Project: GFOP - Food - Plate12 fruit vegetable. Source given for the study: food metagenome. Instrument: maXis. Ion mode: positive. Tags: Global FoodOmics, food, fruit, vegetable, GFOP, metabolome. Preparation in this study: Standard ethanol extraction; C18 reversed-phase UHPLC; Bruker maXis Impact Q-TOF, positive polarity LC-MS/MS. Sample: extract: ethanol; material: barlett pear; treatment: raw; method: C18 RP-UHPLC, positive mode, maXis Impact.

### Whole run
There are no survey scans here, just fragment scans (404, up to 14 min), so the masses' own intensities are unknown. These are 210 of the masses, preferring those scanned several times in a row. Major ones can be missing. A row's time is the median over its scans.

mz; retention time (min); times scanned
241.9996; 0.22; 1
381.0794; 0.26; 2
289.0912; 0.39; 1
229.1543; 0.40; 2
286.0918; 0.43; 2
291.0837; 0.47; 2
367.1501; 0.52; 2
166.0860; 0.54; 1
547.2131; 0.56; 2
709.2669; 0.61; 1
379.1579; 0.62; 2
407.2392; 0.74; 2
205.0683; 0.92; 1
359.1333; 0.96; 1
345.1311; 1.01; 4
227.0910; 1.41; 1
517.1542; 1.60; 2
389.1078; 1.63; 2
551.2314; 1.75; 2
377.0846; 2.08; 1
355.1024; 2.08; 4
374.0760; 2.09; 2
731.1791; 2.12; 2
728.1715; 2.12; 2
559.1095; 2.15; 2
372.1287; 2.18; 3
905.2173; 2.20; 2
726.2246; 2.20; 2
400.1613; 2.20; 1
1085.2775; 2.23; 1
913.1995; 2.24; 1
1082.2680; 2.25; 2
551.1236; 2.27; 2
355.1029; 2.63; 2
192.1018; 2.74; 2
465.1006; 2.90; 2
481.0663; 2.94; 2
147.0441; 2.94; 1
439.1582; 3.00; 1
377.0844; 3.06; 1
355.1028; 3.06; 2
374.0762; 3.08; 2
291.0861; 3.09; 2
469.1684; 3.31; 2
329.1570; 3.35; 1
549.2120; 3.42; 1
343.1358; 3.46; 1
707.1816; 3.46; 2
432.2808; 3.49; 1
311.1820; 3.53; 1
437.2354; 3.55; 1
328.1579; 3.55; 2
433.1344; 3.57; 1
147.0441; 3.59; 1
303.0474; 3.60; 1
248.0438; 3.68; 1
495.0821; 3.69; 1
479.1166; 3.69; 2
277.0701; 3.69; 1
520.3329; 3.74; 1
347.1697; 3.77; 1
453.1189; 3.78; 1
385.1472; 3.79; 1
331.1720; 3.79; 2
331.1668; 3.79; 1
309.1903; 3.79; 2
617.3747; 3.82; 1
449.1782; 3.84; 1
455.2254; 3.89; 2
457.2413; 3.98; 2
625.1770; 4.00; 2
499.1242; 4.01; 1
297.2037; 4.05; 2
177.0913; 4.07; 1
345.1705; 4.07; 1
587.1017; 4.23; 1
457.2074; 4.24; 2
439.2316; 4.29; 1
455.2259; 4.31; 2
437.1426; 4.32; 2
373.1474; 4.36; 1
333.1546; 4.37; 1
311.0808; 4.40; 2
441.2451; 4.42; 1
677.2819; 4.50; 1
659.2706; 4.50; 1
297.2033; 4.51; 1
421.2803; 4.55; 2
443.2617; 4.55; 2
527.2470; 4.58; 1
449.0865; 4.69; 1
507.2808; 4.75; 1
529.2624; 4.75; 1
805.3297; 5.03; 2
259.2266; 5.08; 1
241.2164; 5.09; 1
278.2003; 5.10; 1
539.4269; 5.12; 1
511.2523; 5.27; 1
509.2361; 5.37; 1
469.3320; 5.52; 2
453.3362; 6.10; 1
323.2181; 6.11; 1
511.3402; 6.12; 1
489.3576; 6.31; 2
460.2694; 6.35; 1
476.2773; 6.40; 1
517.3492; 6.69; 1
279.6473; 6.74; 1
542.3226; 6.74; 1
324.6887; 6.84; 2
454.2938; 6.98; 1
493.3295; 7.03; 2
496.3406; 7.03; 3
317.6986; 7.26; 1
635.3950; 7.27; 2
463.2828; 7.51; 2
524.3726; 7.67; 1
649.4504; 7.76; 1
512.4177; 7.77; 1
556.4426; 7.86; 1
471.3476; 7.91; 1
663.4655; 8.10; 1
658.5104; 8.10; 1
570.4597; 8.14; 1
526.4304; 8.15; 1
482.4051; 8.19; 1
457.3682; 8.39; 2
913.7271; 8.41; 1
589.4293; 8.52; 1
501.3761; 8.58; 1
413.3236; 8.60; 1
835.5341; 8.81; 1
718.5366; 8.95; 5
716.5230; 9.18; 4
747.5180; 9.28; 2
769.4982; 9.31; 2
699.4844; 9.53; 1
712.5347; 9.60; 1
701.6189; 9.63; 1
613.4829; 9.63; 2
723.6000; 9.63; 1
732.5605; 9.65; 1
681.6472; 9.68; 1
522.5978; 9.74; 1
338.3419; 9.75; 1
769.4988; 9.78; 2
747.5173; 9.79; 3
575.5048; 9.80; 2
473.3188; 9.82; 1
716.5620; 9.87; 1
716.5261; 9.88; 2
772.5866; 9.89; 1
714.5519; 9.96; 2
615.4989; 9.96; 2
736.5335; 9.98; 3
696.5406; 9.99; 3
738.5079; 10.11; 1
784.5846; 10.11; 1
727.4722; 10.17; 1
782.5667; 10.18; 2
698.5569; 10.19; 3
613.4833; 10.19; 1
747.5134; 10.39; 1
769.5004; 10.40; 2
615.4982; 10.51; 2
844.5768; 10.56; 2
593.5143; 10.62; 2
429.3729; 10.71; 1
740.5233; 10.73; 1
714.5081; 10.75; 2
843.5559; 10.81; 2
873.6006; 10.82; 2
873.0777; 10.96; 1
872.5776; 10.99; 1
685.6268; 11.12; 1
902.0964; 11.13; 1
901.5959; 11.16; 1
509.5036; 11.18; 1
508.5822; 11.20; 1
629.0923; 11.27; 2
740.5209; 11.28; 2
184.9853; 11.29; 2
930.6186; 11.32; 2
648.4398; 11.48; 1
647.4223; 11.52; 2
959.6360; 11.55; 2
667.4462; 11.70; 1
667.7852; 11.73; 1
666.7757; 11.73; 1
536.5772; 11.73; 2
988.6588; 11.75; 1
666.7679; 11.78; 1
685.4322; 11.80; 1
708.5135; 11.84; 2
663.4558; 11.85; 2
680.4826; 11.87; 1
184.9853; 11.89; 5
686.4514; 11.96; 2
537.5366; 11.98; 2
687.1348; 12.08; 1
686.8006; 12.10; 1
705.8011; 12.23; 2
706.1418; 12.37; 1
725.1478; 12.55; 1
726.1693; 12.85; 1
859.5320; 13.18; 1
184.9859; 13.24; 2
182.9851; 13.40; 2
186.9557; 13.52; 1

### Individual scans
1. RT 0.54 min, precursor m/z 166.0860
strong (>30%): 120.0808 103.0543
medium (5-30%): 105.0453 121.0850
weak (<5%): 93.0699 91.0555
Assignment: [M+H]+, C9H11NO2, NC(Cc1ccccc1)C(=O)O, Phenylalanine [level 2] Regioisomers cannot be ruled out by MS2.
Peaks: 93.0699 = C7H9+ (*Cc1ccccc1); 103.0543 = C8H7+ loss of CH5NO2; 120.0808 = C8H10N+ phenylalanine immonium

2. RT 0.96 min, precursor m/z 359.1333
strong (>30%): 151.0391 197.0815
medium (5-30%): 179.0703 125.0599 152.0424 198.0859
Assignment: [M+H]+ of C16H22O9; a weak lead is COc1cc(C(=O)CCOC2OC(CO)C(O)C(O)C2O)ccc1O or something close to it.
Peaks: 125.0599 = C7H9O2+; 151.0391 = C8H7O3+; 179.0703 = C10H11O3+; 197.0815 = C10H13O4+
Structure candidates for C16H22O9 [M+H]+, most likely first: COc1cc(C(=O)CCOC2OC(CO)C(O)C(O)C2O)ccc1O (19%); not listed (81%)

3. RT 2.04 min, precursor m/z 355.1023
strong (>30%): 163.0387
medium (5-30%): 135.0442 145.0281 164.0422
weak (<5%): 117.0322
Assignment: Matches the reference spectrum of Chlorogenic Acid. Formula C16H18O9, ion [M+H]+, structure O=C(C=Cc1ccc(O)c(O)c1)OC1CC(O)(C(=O)O)CC(O)C1O. The isomer Cryptochlorogenic acid (O=C(C=Cc1ccc(O)c(O)c1)OC1C(O)CC(O)(C(=O)O)CC1O) fits about as well.
Peaks: 135.0442 = C8H7O2+; 145.0281 = C9H5O2+; 163.0387 = C9H7O3+

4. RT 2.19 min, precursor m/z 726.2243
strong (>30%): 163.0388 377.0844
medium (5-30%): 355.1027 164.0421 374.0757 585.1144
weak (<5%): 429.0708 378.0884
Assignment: Tentatively Chlorogenic Acid, O=C(C=Cc1ccc(O)c(O)c1)OC1CC(O)(C(=O)O)CC(O)C1O (C16H18O9, [2M+NH4]+). Another ion of the same compound would help confirm this.
Peaks: 163.0388 = C9H7O3+; 355.1027 = C16H19O9+

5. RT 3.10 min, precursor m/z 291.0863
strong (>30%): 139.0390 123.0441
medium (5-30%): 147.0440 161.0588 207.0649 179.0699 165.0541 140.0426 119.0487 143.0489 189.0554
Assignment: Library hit: epicatechin; C15H14O6; [M+H]+; Oc1cc(O)c2c(c1)OC(c1ccc(O)c(O)c1)C(O)C2. The isomer 3`,4,4`,5,7-Pentahydroxyflavan (Oc1cc(O)c2c(c1)OC(c1ccc(O)c(O)c1)CC2O) fits about as well.
Peaks: 119.0487 = C8H7O+; 123.0441 = C7H7O2+; 139.0390 = C7H7O3+; 143.0489 = C10H7O+; 147.0440 = C9H7O2+; 161.0588 = C10H9O2+; 165.0541 = C9H9O3+; 179.0699 = C10H11O3+; 189.0554 = C11H9O3+; 207.0649 = C11H11O4+ loss of C4H4O2

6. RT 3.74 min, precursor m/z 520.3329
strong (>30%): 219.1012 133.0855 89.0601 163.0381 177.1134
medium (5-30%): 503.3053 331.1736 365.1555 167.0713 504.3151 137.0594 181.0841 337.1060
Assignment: Likely undecaethylene glycol, OCCOCCOCCOCCOCCOCCOCCOCCOCCOCCOCCO (C22H46O12, [M+NH4]+). This scan alone may not settle the call.
Peaks: 89.0601 = C4H9O2+ (*CCOCCO); 133.0855 = C6H13O3+ (*CCOCCOCCO); 137.0594 = C8H9O2+; 163.0381 = C9H7O3+; 167.0713 = C9H11O3+; 219.1012 = C13H15O3+; 503.3053 = C22H47O12+ loss of NH3
Structure candidates for C22H46O12 [M+NH4]+, most likely first: undecaethylene glycol, OCCOCCOCCOCCOCCOCCOCCOCCOCCOCCOCCO (90%); not listed (10%)

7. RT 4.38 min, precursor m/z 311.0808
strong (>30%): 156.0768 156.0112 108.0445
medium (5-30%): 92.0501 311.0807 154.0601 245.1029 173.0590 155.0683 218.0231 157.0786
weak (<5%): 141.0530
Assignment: Likely Sulfadimethoxine, COc1cc(NS(=O)(=O)c2ccc(N)cc2)nc(OC)n1 (C12H14N4O4S, [M+H]+).
Peaks: 92.0501 = C6H6N+ (*c1ccc(N)cc1); 108.0445 = C6H6NO+; 156.0112 = C6H6NO2S+ (*S(=O)(=O)c1ccc(N)cc1); 156.0768 = C6H10N3O2+ (*Nc1cc(OC)nc(OC)n1); 218.0231 = C6H8N3O4S+ (*S(=O)(=O)Nc1cc(OC)nc(OC)n1); 245.1029 = C12H13N4O2+ loss of H2O2S; 311.0807 = C12H15N4O4S+ precursor
Structure candidates for C12H14N4O4S [M+H]+, most likely first: Sulfadimethoxine, COc1cc(NS(=O)(=O)c2ccc(N)cc2)nc(OC)n1 (79%); sulphamoprine, COc1cc(OC)nc(NS(=O)(=O)c2ccc(N)cc2)n1 (9%); Sulfadoxine, COc1ncnc(NS(=O)(=O)c2ccc(N)cc2)c1OC (5%); not listed (7%)

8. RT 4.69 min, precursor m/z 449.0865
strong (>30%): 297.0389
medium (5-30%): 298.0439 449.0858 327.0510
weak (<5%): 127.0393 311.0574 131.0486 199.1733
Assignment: Likely Mururin A, O=c1cc2oc3cc4c(c5oc(O)cc(c2cc1O)c35)CC(O)C(c1ccc(O)c(O)c1)O4 (C24H16O9, [M+H]+). Class: Flavonoids.
Peaks: 127.0393 = C6H7O3+; 131.0486 = C9H7O+; 297.0389 = C16H9O6+; 327.0510 = C17H11O7+; 449.0858 = C24H17O9+ precursor
Structure candidates for C24H16O9 [M+H]+, most likely first: Mururin A, O=c1cc2oc3cc4c(c5oc(O)cc(c2cc1O)c35)CC(O)C(c1ccc(O)c(O)c1)O4 (77%); not listed (23%)

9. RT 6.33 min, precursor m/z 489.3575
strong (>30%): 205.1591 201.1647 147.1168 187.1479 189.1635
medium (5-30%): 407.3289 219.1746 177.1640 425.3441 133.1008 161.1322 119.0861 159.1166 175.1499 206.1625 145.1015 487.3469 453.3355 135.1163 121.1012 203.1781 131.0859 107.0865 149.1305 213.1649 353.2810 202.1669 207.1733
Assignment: [M+H]+ of euscaphic acid (C30H48O5); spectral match. CC1CCC2(C(=O)O)CCC3(C)C(=CCC4C5(C)CC(O)C(O)C(C)(C)C5CCC43C)C2C1(C)O Ambiguous: arjunic acid (CC1(C)CCC2(C(=O)O)CCC3(C)C(=CCC4C5(C)CC(O)C(O)C(C)(C)C5CCC43C)C2C1O) fits too.
Peaks: 107.0865 = C8H11+; 119.0861 = C9H11+; 121.1012 = C9H13+; 131.0859 = C10H11+; 133.1008 = C10H13+; 135.1163 = C10H15+; 145.1015 = C11H13+; 147.1168 = C11H15+; 159.1166 = C12H15+; 161.1322 = C12H17+; 177.1640 = C13H21+; 187.1479 = C14H19+; 189.1635 = C14H21+; 201.1647 = C15H21+; 205.1591 = C14H21O+; 207.1733 = C14H23O+; 213.1649 = C16H21+; 219.1746 = C15H23O+; 407.3289 = C29H43O+

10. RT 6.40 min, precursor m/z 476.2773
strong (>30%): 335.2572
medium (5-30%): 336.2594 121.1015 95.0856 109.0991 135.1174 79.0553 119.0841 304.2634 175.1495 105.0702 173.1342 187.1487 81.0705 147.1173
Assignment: [M+H]+ of LPE 18:3, C23H42NO7P (rule-based lipid annotation).
Peaks: 81.0705 = C6H9+; 95.0856 = C7H11+; 105.0702 = C8H9+; 121.1015 = C9H13+; 135.1174 = C10H15+; 147.1173 = C11H15+; 187.1487 = C14H19+; 304.2634 = C20H34NO+; 335.2572 = C21H35O3+

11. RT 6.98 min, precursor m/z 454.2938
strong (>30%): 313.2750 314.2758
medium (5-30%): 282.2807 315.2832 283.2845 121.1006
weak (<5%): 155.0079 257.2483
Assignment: Fragments are those of a lysophosphatidylethanolamine. Mass fits LPE 16:0, C21H44NO7P, as [M+H]+. The spectrum gives chain length, not branching or attachment site.
Peaks: 121.1006 = C9H13+; 257.2483 = C16H33O2+; 313.2750 = C19H37O3+

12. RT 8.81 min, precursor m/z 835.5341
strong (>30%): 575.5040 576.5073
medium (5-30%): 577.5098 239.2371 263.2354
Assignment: A weak lead: PI 34:2, C43H79O13P, [M+H]+.
Peaks: 239.2371 = C16H31O+; 575.5040 = C37H67O4+

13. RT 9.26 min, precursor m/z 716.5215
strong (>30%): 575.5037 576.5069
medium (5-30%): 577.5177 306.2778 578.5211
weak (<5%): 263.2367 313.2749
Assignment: [M+H]+ of PE 34:2, C39H74NO8P (rule-based lipid annotation). Sum composition; the individual chains are not resolved.
Peaks: 263.2367 = C18H31O+; 306.2778 = C20H36NO+; 313.2749 = C19H37O3+; 575.5037 = C37H67O4+; 577.5177 = C37H69O4+

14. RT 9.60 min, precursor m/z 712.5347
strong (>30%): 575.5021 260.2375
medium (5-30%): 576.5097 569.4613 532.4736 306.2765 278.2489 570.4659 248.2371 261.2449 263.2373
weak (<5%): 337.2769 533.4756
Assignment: A weak lead: HexCer 34:3;O3, C40H73NO9, [M+H]+.
Peaks: 248.2371 = C17H30N+; 260.2375 = C18H30N+; 263.2373 = C18H31O+; 278.2489 = C18H32NO+; 532.4736 = C34H62NO3+; 575.5021 = C37H67O4+; 576.5097 = C37H68O4+•

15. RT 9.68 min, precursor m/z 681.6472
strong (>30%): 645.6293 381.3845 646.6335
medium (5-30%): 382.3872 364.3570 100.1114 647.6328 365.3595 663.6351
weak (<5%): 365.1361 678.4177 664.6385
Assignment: [M+H]+ of C42H84N2O4; a weak lead is CCCCCCC(O)CCCCCCCCCCC(=O)NCCCCCCNC(=O)CCCCCCCCCCC(O)CCCCCC or something close to it.
Peaks: 100.1114 = C6H14N+; 364.3570 = C24H46NO+; 381.3845 = C24H49N2O+; 645.6293 = C42H81N2O2+ loss of 2 H2O

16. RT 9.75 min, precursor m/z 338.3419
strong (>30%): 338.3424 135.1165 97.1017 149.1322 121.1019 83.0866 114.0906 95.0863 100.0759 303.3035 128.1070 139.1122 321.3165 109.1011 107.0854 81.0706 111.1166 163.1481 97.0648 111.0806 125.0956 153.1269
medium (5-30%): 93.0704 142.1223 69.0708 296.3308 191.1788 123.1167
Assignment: FA 22:1 amide, C22H43NO, [M+H]+ (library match).
Peaks: 69.0708 = C5H9+; 81.0706 = C6H9+; 93.0704 = C7H9+; 95.0863 = C7H11+; 97.0648 = C6H9O+; 97.1017 = C7H13+; 100.0759 = C5H10NO+; 107.0854 = C8H11+; 109.1011 = C8H13+; 111.0806 = C7H11O+; 111.1166 = C8H15+; 114.0906 = C6H12NO+; 121.1019 = C9H13+; 123.1167 = C9H15+; 125.0956 = C8H13O+; 128.1070 = C7H14NO+; 135.1165 = C10H15+; 139.1122 = C9H15O+; 142.1223 = C8H16NO+; 149.1322 = C11H17+; 153.1269 = C10H17O+; 163.1481 = C12H19+; 303.3035 = C22H39+ loss of H2O + NH3; 321.3165 = C22H41O+ loss of NH3; 338.3424 = C22H44NO+ precursor

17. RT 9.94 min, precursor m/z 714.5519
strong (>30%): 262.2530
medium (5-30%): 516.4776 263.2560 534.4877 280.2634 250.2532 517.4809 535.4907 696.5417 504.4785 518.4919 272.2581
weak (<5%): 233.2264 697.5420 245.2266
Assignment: A weak lead: HexCer 34:2;O3, C40H75NO9, [M+H]+.
Peaks: 233.2264 = C17H29+; 245.2266 = C18H29+; 250.2532 = C17H32N+; 262.2530 = C18H32N+; 272.2581 = C16H34NO2+; 280.2634 = C18H34NO+; 504.4785 = C33H62NO2+; 516.4776 = C34H62NO2+; 518.4919 = C34H64NO2+; 534.4877 = C34H64NO3+; 696.5417 = C40H74NO8+ loss of H2O

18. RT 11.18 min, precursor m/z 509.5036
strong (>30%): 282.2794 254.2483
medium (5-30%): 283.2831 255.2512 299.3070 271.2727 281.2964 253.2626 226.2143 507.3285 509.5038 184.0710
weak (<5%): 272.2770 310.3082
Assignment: [M+H]+ of C32H64N2O2; a weak lead is N-[2-(tetradecanoylamino)ethyl]hexadecanamide, CCCCCCCCCCCCCCCC(=O)NCCNC(=O)CCCCCCCCCCCCC or something close to it. Class: Fatty Acyls.
Peaks: 253.2626 = C16H33N2+; 254.2483 = C16H32NO+; 281.2964 = C18H37N2+; 282.2794 = C18H36NO+; 299.3070 = C18H39N2O+; 509.5038 = C32H65N2O2+ precursor

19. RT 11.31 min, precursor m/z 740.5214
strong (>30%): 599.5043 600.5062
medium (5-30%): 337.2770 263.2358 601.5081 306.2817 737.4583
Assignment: phosphatidylethanolamine; PE 36:4; C41H74NO8P; [M+H]+.
Peaks: 263.2358 = C18H31O+; 337.2770 = C24H35N+•; 599.5043 = C39H67O4+

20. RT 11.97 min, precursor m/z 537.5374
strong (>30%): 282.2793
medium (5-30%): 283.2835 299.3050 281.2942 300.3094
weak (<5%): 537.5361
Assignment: [M+H]+ of C34H68N2O2; a weak lead is N-[2-(hexadecanoylamino)ethyl]hexadecanamide, CCCCCCCCCCCCCCCC(=O)NCCNC(=O)CCCCCCCCCCCCCCC or something close to it. Class: Fatty Acyls.
Peaks: 281.2942 = C18H37N2+; 282.2793 = C18H36NO+; 299.3050 = C18H39N2O+; 537.5361 = C34H69N2O2+ precursor

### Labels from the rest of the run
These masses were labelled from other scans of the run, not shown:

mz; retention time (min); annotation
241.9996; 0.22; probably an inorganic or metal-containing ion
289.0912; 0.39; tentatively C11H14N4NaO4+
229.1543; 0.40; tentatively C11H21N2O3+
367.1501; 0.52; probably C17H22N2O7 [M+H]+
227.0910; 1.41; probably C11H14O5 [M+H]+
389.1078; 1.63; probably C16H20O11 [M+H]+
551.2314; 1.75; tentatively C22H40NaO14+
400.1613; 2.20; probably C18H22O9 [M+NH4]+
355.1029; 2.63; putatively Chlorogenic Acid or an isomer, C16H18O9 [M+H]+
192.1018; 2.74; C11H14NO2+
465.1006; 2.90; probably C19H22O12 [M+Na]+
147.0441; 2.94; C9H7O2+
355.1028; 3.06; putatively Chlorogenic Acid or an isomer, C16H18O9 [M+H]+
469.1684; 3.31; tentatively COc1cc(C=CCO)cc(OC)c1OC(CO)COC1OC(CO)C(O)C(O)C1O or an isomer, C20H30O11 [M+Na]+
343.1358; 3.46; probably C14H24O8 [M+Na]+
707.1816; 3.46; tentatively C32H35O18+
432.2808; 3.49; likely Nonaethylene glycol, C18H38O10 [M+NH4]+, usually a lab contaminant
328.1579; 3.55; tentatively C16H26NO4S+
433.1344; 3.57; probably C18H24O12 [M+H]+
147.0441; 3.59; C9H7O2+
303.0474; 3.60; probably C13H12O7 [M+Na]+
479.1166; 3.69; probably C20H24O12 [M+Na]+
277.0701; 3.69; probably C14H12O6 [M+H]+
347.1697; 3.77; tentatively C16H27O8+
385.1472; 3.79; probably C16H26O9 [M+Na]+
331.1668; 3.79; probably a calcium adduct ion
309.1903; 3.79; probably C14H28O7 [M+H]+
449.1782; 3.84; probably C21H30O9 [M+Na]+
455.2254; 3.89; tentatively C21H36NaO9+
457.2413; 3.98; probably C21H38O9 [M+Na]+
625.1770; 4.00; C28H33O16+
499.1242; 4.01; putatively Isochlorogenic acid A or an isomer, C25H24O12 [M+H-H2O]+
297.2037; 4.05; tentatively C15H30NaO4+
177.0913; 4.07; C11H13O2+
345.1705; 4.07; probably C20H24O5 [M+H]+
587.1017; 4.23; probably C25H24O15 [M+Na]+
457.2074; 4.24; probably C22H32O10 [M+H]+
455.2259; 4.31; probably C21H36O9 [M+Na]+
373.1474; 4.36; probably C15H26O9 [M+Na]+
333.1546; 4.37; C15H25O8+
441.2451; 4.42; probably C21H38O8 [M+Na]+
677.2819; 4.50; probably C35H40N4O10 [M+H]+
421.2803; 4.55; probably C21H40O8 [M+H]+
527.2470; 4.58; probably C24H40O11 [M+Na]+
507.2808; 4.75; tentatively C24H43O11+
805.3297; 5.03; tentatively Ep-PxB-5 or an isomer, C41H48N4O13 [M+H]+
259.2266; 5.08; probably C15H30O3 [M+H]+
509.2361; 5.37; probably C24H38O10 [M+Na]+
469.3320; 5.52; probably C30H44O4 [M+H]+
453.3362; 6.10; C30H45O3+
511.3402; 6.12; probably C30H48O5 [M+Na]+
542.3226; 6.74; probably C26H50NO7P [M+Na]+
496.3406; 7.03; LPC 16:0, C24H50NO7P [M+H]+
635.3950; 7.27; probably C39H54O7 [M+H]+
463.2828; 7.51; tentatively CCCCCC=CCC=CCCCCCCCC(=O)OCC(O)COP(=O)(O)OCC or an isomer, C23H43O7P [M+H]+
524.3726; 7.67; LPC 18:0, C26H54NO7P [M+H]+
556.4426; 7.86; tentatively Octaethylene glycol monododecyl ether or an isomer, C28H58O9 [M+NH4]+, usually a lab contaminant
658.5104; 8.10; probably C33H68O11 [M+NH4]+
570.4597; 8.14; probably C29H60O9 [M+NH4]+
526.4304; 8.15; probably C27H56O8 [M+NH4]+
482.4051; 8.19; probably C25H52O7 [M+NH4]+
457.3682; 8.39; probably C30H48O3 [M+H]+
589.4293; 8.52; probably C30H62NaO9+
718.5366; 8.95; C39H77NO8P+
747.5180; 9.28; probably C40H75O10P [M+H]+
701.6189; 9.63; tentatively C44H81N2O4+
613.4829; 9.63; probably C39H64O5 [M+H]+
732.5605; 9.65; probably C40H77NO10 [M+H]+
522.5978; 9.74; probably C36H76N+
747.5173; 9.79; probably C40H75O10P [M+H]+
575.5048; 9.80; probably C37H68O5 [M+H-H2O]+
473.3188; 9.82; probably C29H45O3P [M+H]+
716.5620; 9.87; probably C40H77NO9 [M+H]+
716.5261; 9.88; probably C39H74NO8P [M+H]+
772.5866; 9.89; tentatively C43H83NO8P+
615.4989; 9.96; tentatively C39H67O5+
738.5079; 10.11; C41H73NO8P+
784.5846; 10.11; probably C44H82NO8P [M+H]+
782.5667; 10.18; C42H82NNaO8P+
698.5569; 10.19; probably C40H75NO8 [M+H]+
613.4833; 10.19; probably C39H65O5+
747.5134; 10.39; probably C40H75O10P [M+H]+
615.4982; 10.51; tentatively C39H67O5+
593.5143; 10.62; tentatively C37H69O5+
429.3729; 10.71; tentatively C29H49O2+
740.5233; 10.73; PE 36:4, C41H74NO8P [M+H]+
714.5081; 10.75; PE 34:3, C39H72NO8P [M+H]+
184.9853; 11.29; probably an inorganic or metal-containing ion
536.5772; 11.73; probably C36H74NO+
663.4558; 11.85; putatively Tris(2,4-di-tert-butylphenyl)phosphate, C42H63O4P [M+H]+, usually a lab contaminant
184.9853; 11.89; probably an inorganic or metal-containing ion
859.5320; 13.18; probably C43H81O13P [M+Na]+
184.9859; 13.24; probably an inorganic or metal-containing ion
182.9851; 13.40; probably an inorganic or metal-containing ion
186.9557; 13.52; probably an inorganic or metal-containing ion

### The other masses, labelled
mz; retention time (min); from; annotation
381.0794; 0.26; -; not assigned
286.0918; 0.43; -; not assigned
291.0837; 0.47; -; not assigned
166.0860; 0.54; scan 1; putatively Phenylalanine, C9H11NO2 [M+H]+
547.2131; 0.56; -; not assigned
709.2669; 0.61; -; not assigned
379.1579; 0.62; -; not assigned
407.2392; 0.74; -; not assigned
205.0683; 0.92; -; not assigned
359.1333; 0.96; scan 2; tentatively COc1cc(C(=O)CCOC2OC(CO)C(O)C(O)C2O)ccc1O or an isomer, C16H22O9 [M+H]+
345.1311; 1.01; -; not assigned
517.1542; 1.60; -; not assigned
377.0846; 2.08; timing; probably [M+Na]+ of the molecule that gives 355.1024 (putatively Chlorogenic Acid or an isomer)
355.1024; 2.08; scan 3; putatively Chlorogenic Acid or an isomer, C16H18O9 [M+H]+
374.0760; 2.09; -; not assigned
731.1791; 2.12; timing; probably [2M+Na]+ of the molecule that gives 355.1024 (putatively Chlorogenic Acid or an isomer)
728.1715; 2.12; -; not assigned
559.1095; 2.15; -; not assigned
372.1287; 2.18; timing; probably [M+NH4]+ of the molecule that gives 726.2246 (tentatively Chlorogenic Acid)
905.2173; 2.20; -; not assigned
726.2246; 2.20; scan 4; tentatively Chlorogenic Acid, C16H18O9 [2M+NH4]+
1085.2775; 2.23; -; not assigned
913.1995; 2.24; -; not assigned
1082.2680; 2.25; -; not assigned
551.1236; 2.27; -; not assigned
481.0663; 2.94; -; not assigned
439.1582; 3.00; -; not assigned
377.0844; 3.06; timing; probably [M+Na]+ of the molecule that gives 355.1028 (putatively Chlorogenic Acid or an isomer)
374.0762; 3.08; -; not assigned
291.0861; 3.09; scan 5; putatively epicatechin or an isomer, C15H14O6 [M+H]+
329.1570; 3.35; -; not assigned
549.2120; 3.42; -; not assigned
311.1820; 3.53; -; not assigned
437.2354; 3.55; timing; probably [M+Na]+ of the molecule that gives 432.2808 (likely Nonaethylene glycol), usually a lab contaminant
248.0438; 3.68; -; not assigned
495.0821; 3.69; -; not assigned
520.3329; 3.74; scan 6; likely undecaethylene glycol, C22H46O12 [M+NH4]+, usually a lab contaminant
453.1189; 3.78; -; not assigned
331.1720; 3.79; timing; probably [M+Na]+ of the molecule that gives 309.1903 (C14H28O7)
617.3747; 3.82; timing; probably [2M+H]+ of the molecule that gives 309.1903 (C14H28O7)
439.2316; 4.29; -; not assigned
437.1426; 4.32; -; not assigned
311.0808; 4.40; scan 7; likely Sulfadimethoxine, C12H14N4O4S [M+H]+, often an added standard
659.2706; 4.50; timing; probably [M+H-H2O]+ of the molecule that gives 677.2819 (C35H40N4O10)
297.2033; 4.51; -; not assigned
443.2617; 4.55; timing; probably [M+Na]+ of the molecule that gives 421.2803 (C21H40O8)
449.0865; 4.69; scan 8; likely Mururin A, C24H16O9 [M+H]+
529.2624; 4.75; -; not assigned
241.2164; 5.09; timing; probably [M+H-H2O]+ of the molecule that gives 259.2266 (C15H30O3)
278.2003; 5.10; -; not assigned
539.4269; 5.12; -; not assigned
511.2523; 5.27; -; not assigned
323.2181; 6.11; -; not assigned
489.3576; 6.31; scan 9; putatively euscaphic acid or an isomer, C30H48O5 [M+H]+
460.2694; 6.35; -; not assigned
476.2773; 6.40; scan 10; LPE 18:3, C23H42NO7P [M+H]+
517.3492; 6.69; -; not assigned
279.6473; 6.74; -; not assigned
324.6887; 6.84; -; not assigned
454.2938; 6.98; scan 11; LPE 16:0, C21H44NO7P [M+H]+
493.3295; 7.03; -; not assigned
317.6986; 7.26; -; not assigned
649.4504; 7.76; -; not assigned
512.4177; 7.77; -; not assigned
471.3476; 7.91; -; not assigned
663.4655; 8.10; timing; probably [M+Na]+ of the molecule that gives 658.5104 (C33H68O11)
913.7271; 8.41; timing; probably [2M+H]+ of the molecule that gives 457.3682 (C30H48O3)
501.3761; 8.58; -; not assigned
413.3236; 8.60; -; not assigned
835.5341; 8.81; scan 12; tentatively PI 34:2, C43H79O13P [M+H]+
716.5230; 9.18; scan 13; PE 34:2, C39H74NO8P [M+H]+
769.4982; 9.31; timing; probably [M+Na]+ of the molecule that gives 747.5180 (C40H75O10P)
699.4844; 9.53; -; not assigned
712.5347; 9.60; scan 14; tentatively HexCer 34:3;O3, C40H73NO9 [M+H]+
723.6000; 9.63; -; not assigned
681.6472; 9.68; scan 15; tentatively CCCCCCC(O)CCCCCCCCCCC(=O)NCCCCCCNC(=O)CCCCCCCCCCC(O)CCCCCC or an isomer, C42H84N2O4 [M+H]+, usually a lab contaminant
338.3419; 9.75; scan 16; putatively FA 22:1 amide, C22H43NO [M+H]+, usually a lab contaminant
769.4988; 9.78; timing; probably [M+Na]+ of the molecule that gives 747.5173 (C40H75O10P)
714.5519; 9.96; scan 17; tentatively HexCer 34:2;O3, C40H75NO9 [M+H]+
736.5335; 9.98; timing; probably [M+Na]+ of the molecule that gives 714.5519 (tentatively HexCer 34:2;O3)
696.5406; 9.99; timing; probably [M+H-H2O]+ of the molecule that gives 714.5519 (tentatively HexCer 34:2;O3)
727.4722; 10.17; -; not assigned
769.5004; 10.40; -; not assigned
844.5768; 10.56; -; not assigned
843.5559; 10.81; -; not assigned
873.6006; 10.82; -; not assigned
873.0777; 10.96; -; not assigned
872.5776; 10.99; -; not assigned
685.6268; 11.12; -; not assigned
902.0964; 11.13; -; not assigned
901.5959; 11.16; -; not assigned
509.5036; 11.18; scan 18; tentatively N-[2-(tetradecanoylamino)ethyl]hexadecanamide or an isomer, C32H64N2O2 [M+H]+, usually a lab contaminant
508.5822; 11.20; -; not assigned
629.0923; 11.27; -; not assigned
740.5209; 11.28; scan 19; PE 36:4, C41H74NO8P [M+H]+
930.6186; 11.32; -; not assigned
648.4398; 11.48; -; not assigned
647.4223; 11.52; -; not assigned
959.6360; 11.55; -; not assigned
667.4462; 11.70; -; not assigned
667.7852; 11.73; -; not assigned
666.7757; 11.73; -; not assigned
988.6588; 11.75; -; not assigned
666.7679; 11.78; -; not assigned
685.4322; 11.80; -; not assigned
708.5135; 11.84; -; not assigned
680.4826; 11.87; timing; probably [M+NH4]+ of the molecule that gives 663.4558 (putatively Tris(2,4-di-tert-butylphenyl)phosphate), usually a lab contaminant
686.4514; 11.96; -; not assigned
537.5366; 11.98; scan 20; tentatively N-[2-(hexadecanoylamino)ethyl]hexadecanamide or an isomer, C34H68N2O2 [M+H]+, usually a lab contaminant
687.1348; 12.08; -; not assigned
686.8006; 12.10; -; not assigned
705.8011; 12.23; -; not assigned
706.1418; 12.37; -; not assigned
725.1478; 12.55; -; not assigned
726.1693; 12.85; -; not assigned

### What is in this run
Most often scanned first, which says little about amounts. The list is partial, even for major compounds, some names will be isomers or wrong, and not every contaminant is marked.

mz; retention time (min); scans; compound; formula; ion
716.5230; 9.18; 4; PE 34:2; C39H74NO8P; [M+H]+
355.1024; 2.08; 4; putatively Chlorogenic Acid or an isomer; C16H18O9; [M+H]+
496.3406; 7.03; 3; LPC 16:0; C24H50NO7P; [M+H]+
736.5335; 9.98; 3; tentatively HexCer 34:2;O3; C40H75NO9; probably [M+Na]+
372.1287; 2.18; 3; tentatively Chlorogenic Acid; C16H18O9; probably [M+NH4]+
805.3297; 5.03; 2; tentatively Ep-PxB-5 or an isomer; C41H48N4O13; [M+H]+
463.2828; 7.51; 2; tentatively CCCCCC=CCC=CCCCCCCCC(=O)OCC(O)COP(=O)(O)OCC or an isomer; C23H43O7P; [M+H]+
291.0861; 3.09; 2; putatively epicatechin or an isomer; C15H14O6; [M+H]+
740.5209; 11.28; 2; PE 36:4; C41H74NO8P; [M+H]+
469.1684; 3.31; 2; tentatively COc1cc(C=CCO)cc(OC)c1OC(CO)COC1OC(CO)C(O)C(O)C1O or an isomer; C20H30O11; [M+Na]+
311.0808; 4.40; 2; likely Sulfadimethoxine, often an added standard; C12H14N4O4S; [M+H]+
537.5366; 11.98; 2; tentatively N-[2-(hexadecanoylamino)ethyl]hexadecanamide or an isomer, usually a lab contaminant; C34H68N2O2; [M+H]+
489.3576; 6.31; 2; putatively euscaphic acid or an isomer; C30H48O5; [M+H]+
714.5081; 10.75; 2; PE 34:3; C39H72NO8P; [M+H]+
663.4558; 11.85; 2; putatively Tris(2,4-di-tert-butylphenyl)phosphate, usually a lab contaminant; C42H63O4P; [M+H]+
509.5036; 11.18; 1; tentatively N-[2-(tetradecanoylamino)ethyl]hexadecanamide or an isomer, usually a lab contaminant; C32H64N2O2; [M+H]+
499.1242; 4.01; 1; putatively Isochlorogenic acid A or an isomer; C25H24O12; [M+H-H2O]+
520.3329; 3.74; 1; likely undecaethylene glycol, usually a lab contaminant; C22H46O12; [M+NH4]+
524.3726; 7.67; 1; LPC 18:0; C26H54NO7P; [M+H]+
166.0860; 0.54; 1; putatively Phenylalanine; C9H11NO2; [M+H]+
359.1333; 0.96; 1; tentatively COc1cc(C(=O)CCOC2OC(CO)C(O)C(O)C2O)ccc1O or an isomer; C16H22O9; [M+H]+
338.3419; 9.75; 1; putatively FA 22:1 amide, usually a lab contaminant; C22H43NO; [M+H]+
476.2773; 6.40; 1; LPE 18:3; C23H42NO7P; [M+H]+
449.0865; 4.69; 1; likely Mururin A; C24H16O9; [M+H]+
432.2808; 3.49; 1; likely Nonaethylene glycol, usually a lab contaminant; C18H38O10; [M+NH4]+
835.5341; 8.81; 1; tentatively PI 34:2; C43H79O13P; [M+H]+
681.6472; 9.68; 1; tentatively CCCCCCC(O)CCCCCCCCCCC(=O)NCCCCCCNC(=O)CCCCCCCCCCC(O)CCCCCC or an isomer, usually a lab contaminant; C42H84N2O4; [M+H]+
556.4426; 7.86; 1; tentatively Octaethylene glycol monododecyl ether or an isomer, usually a lab contaminant; C28H58O9; [M+NH4]+
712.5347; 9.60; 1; tentatively HexCer 34:3;O3; C40H73NO9; [M+H]+
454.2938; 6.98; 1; LPE 16:0; C21H44NO7P; [M+H]+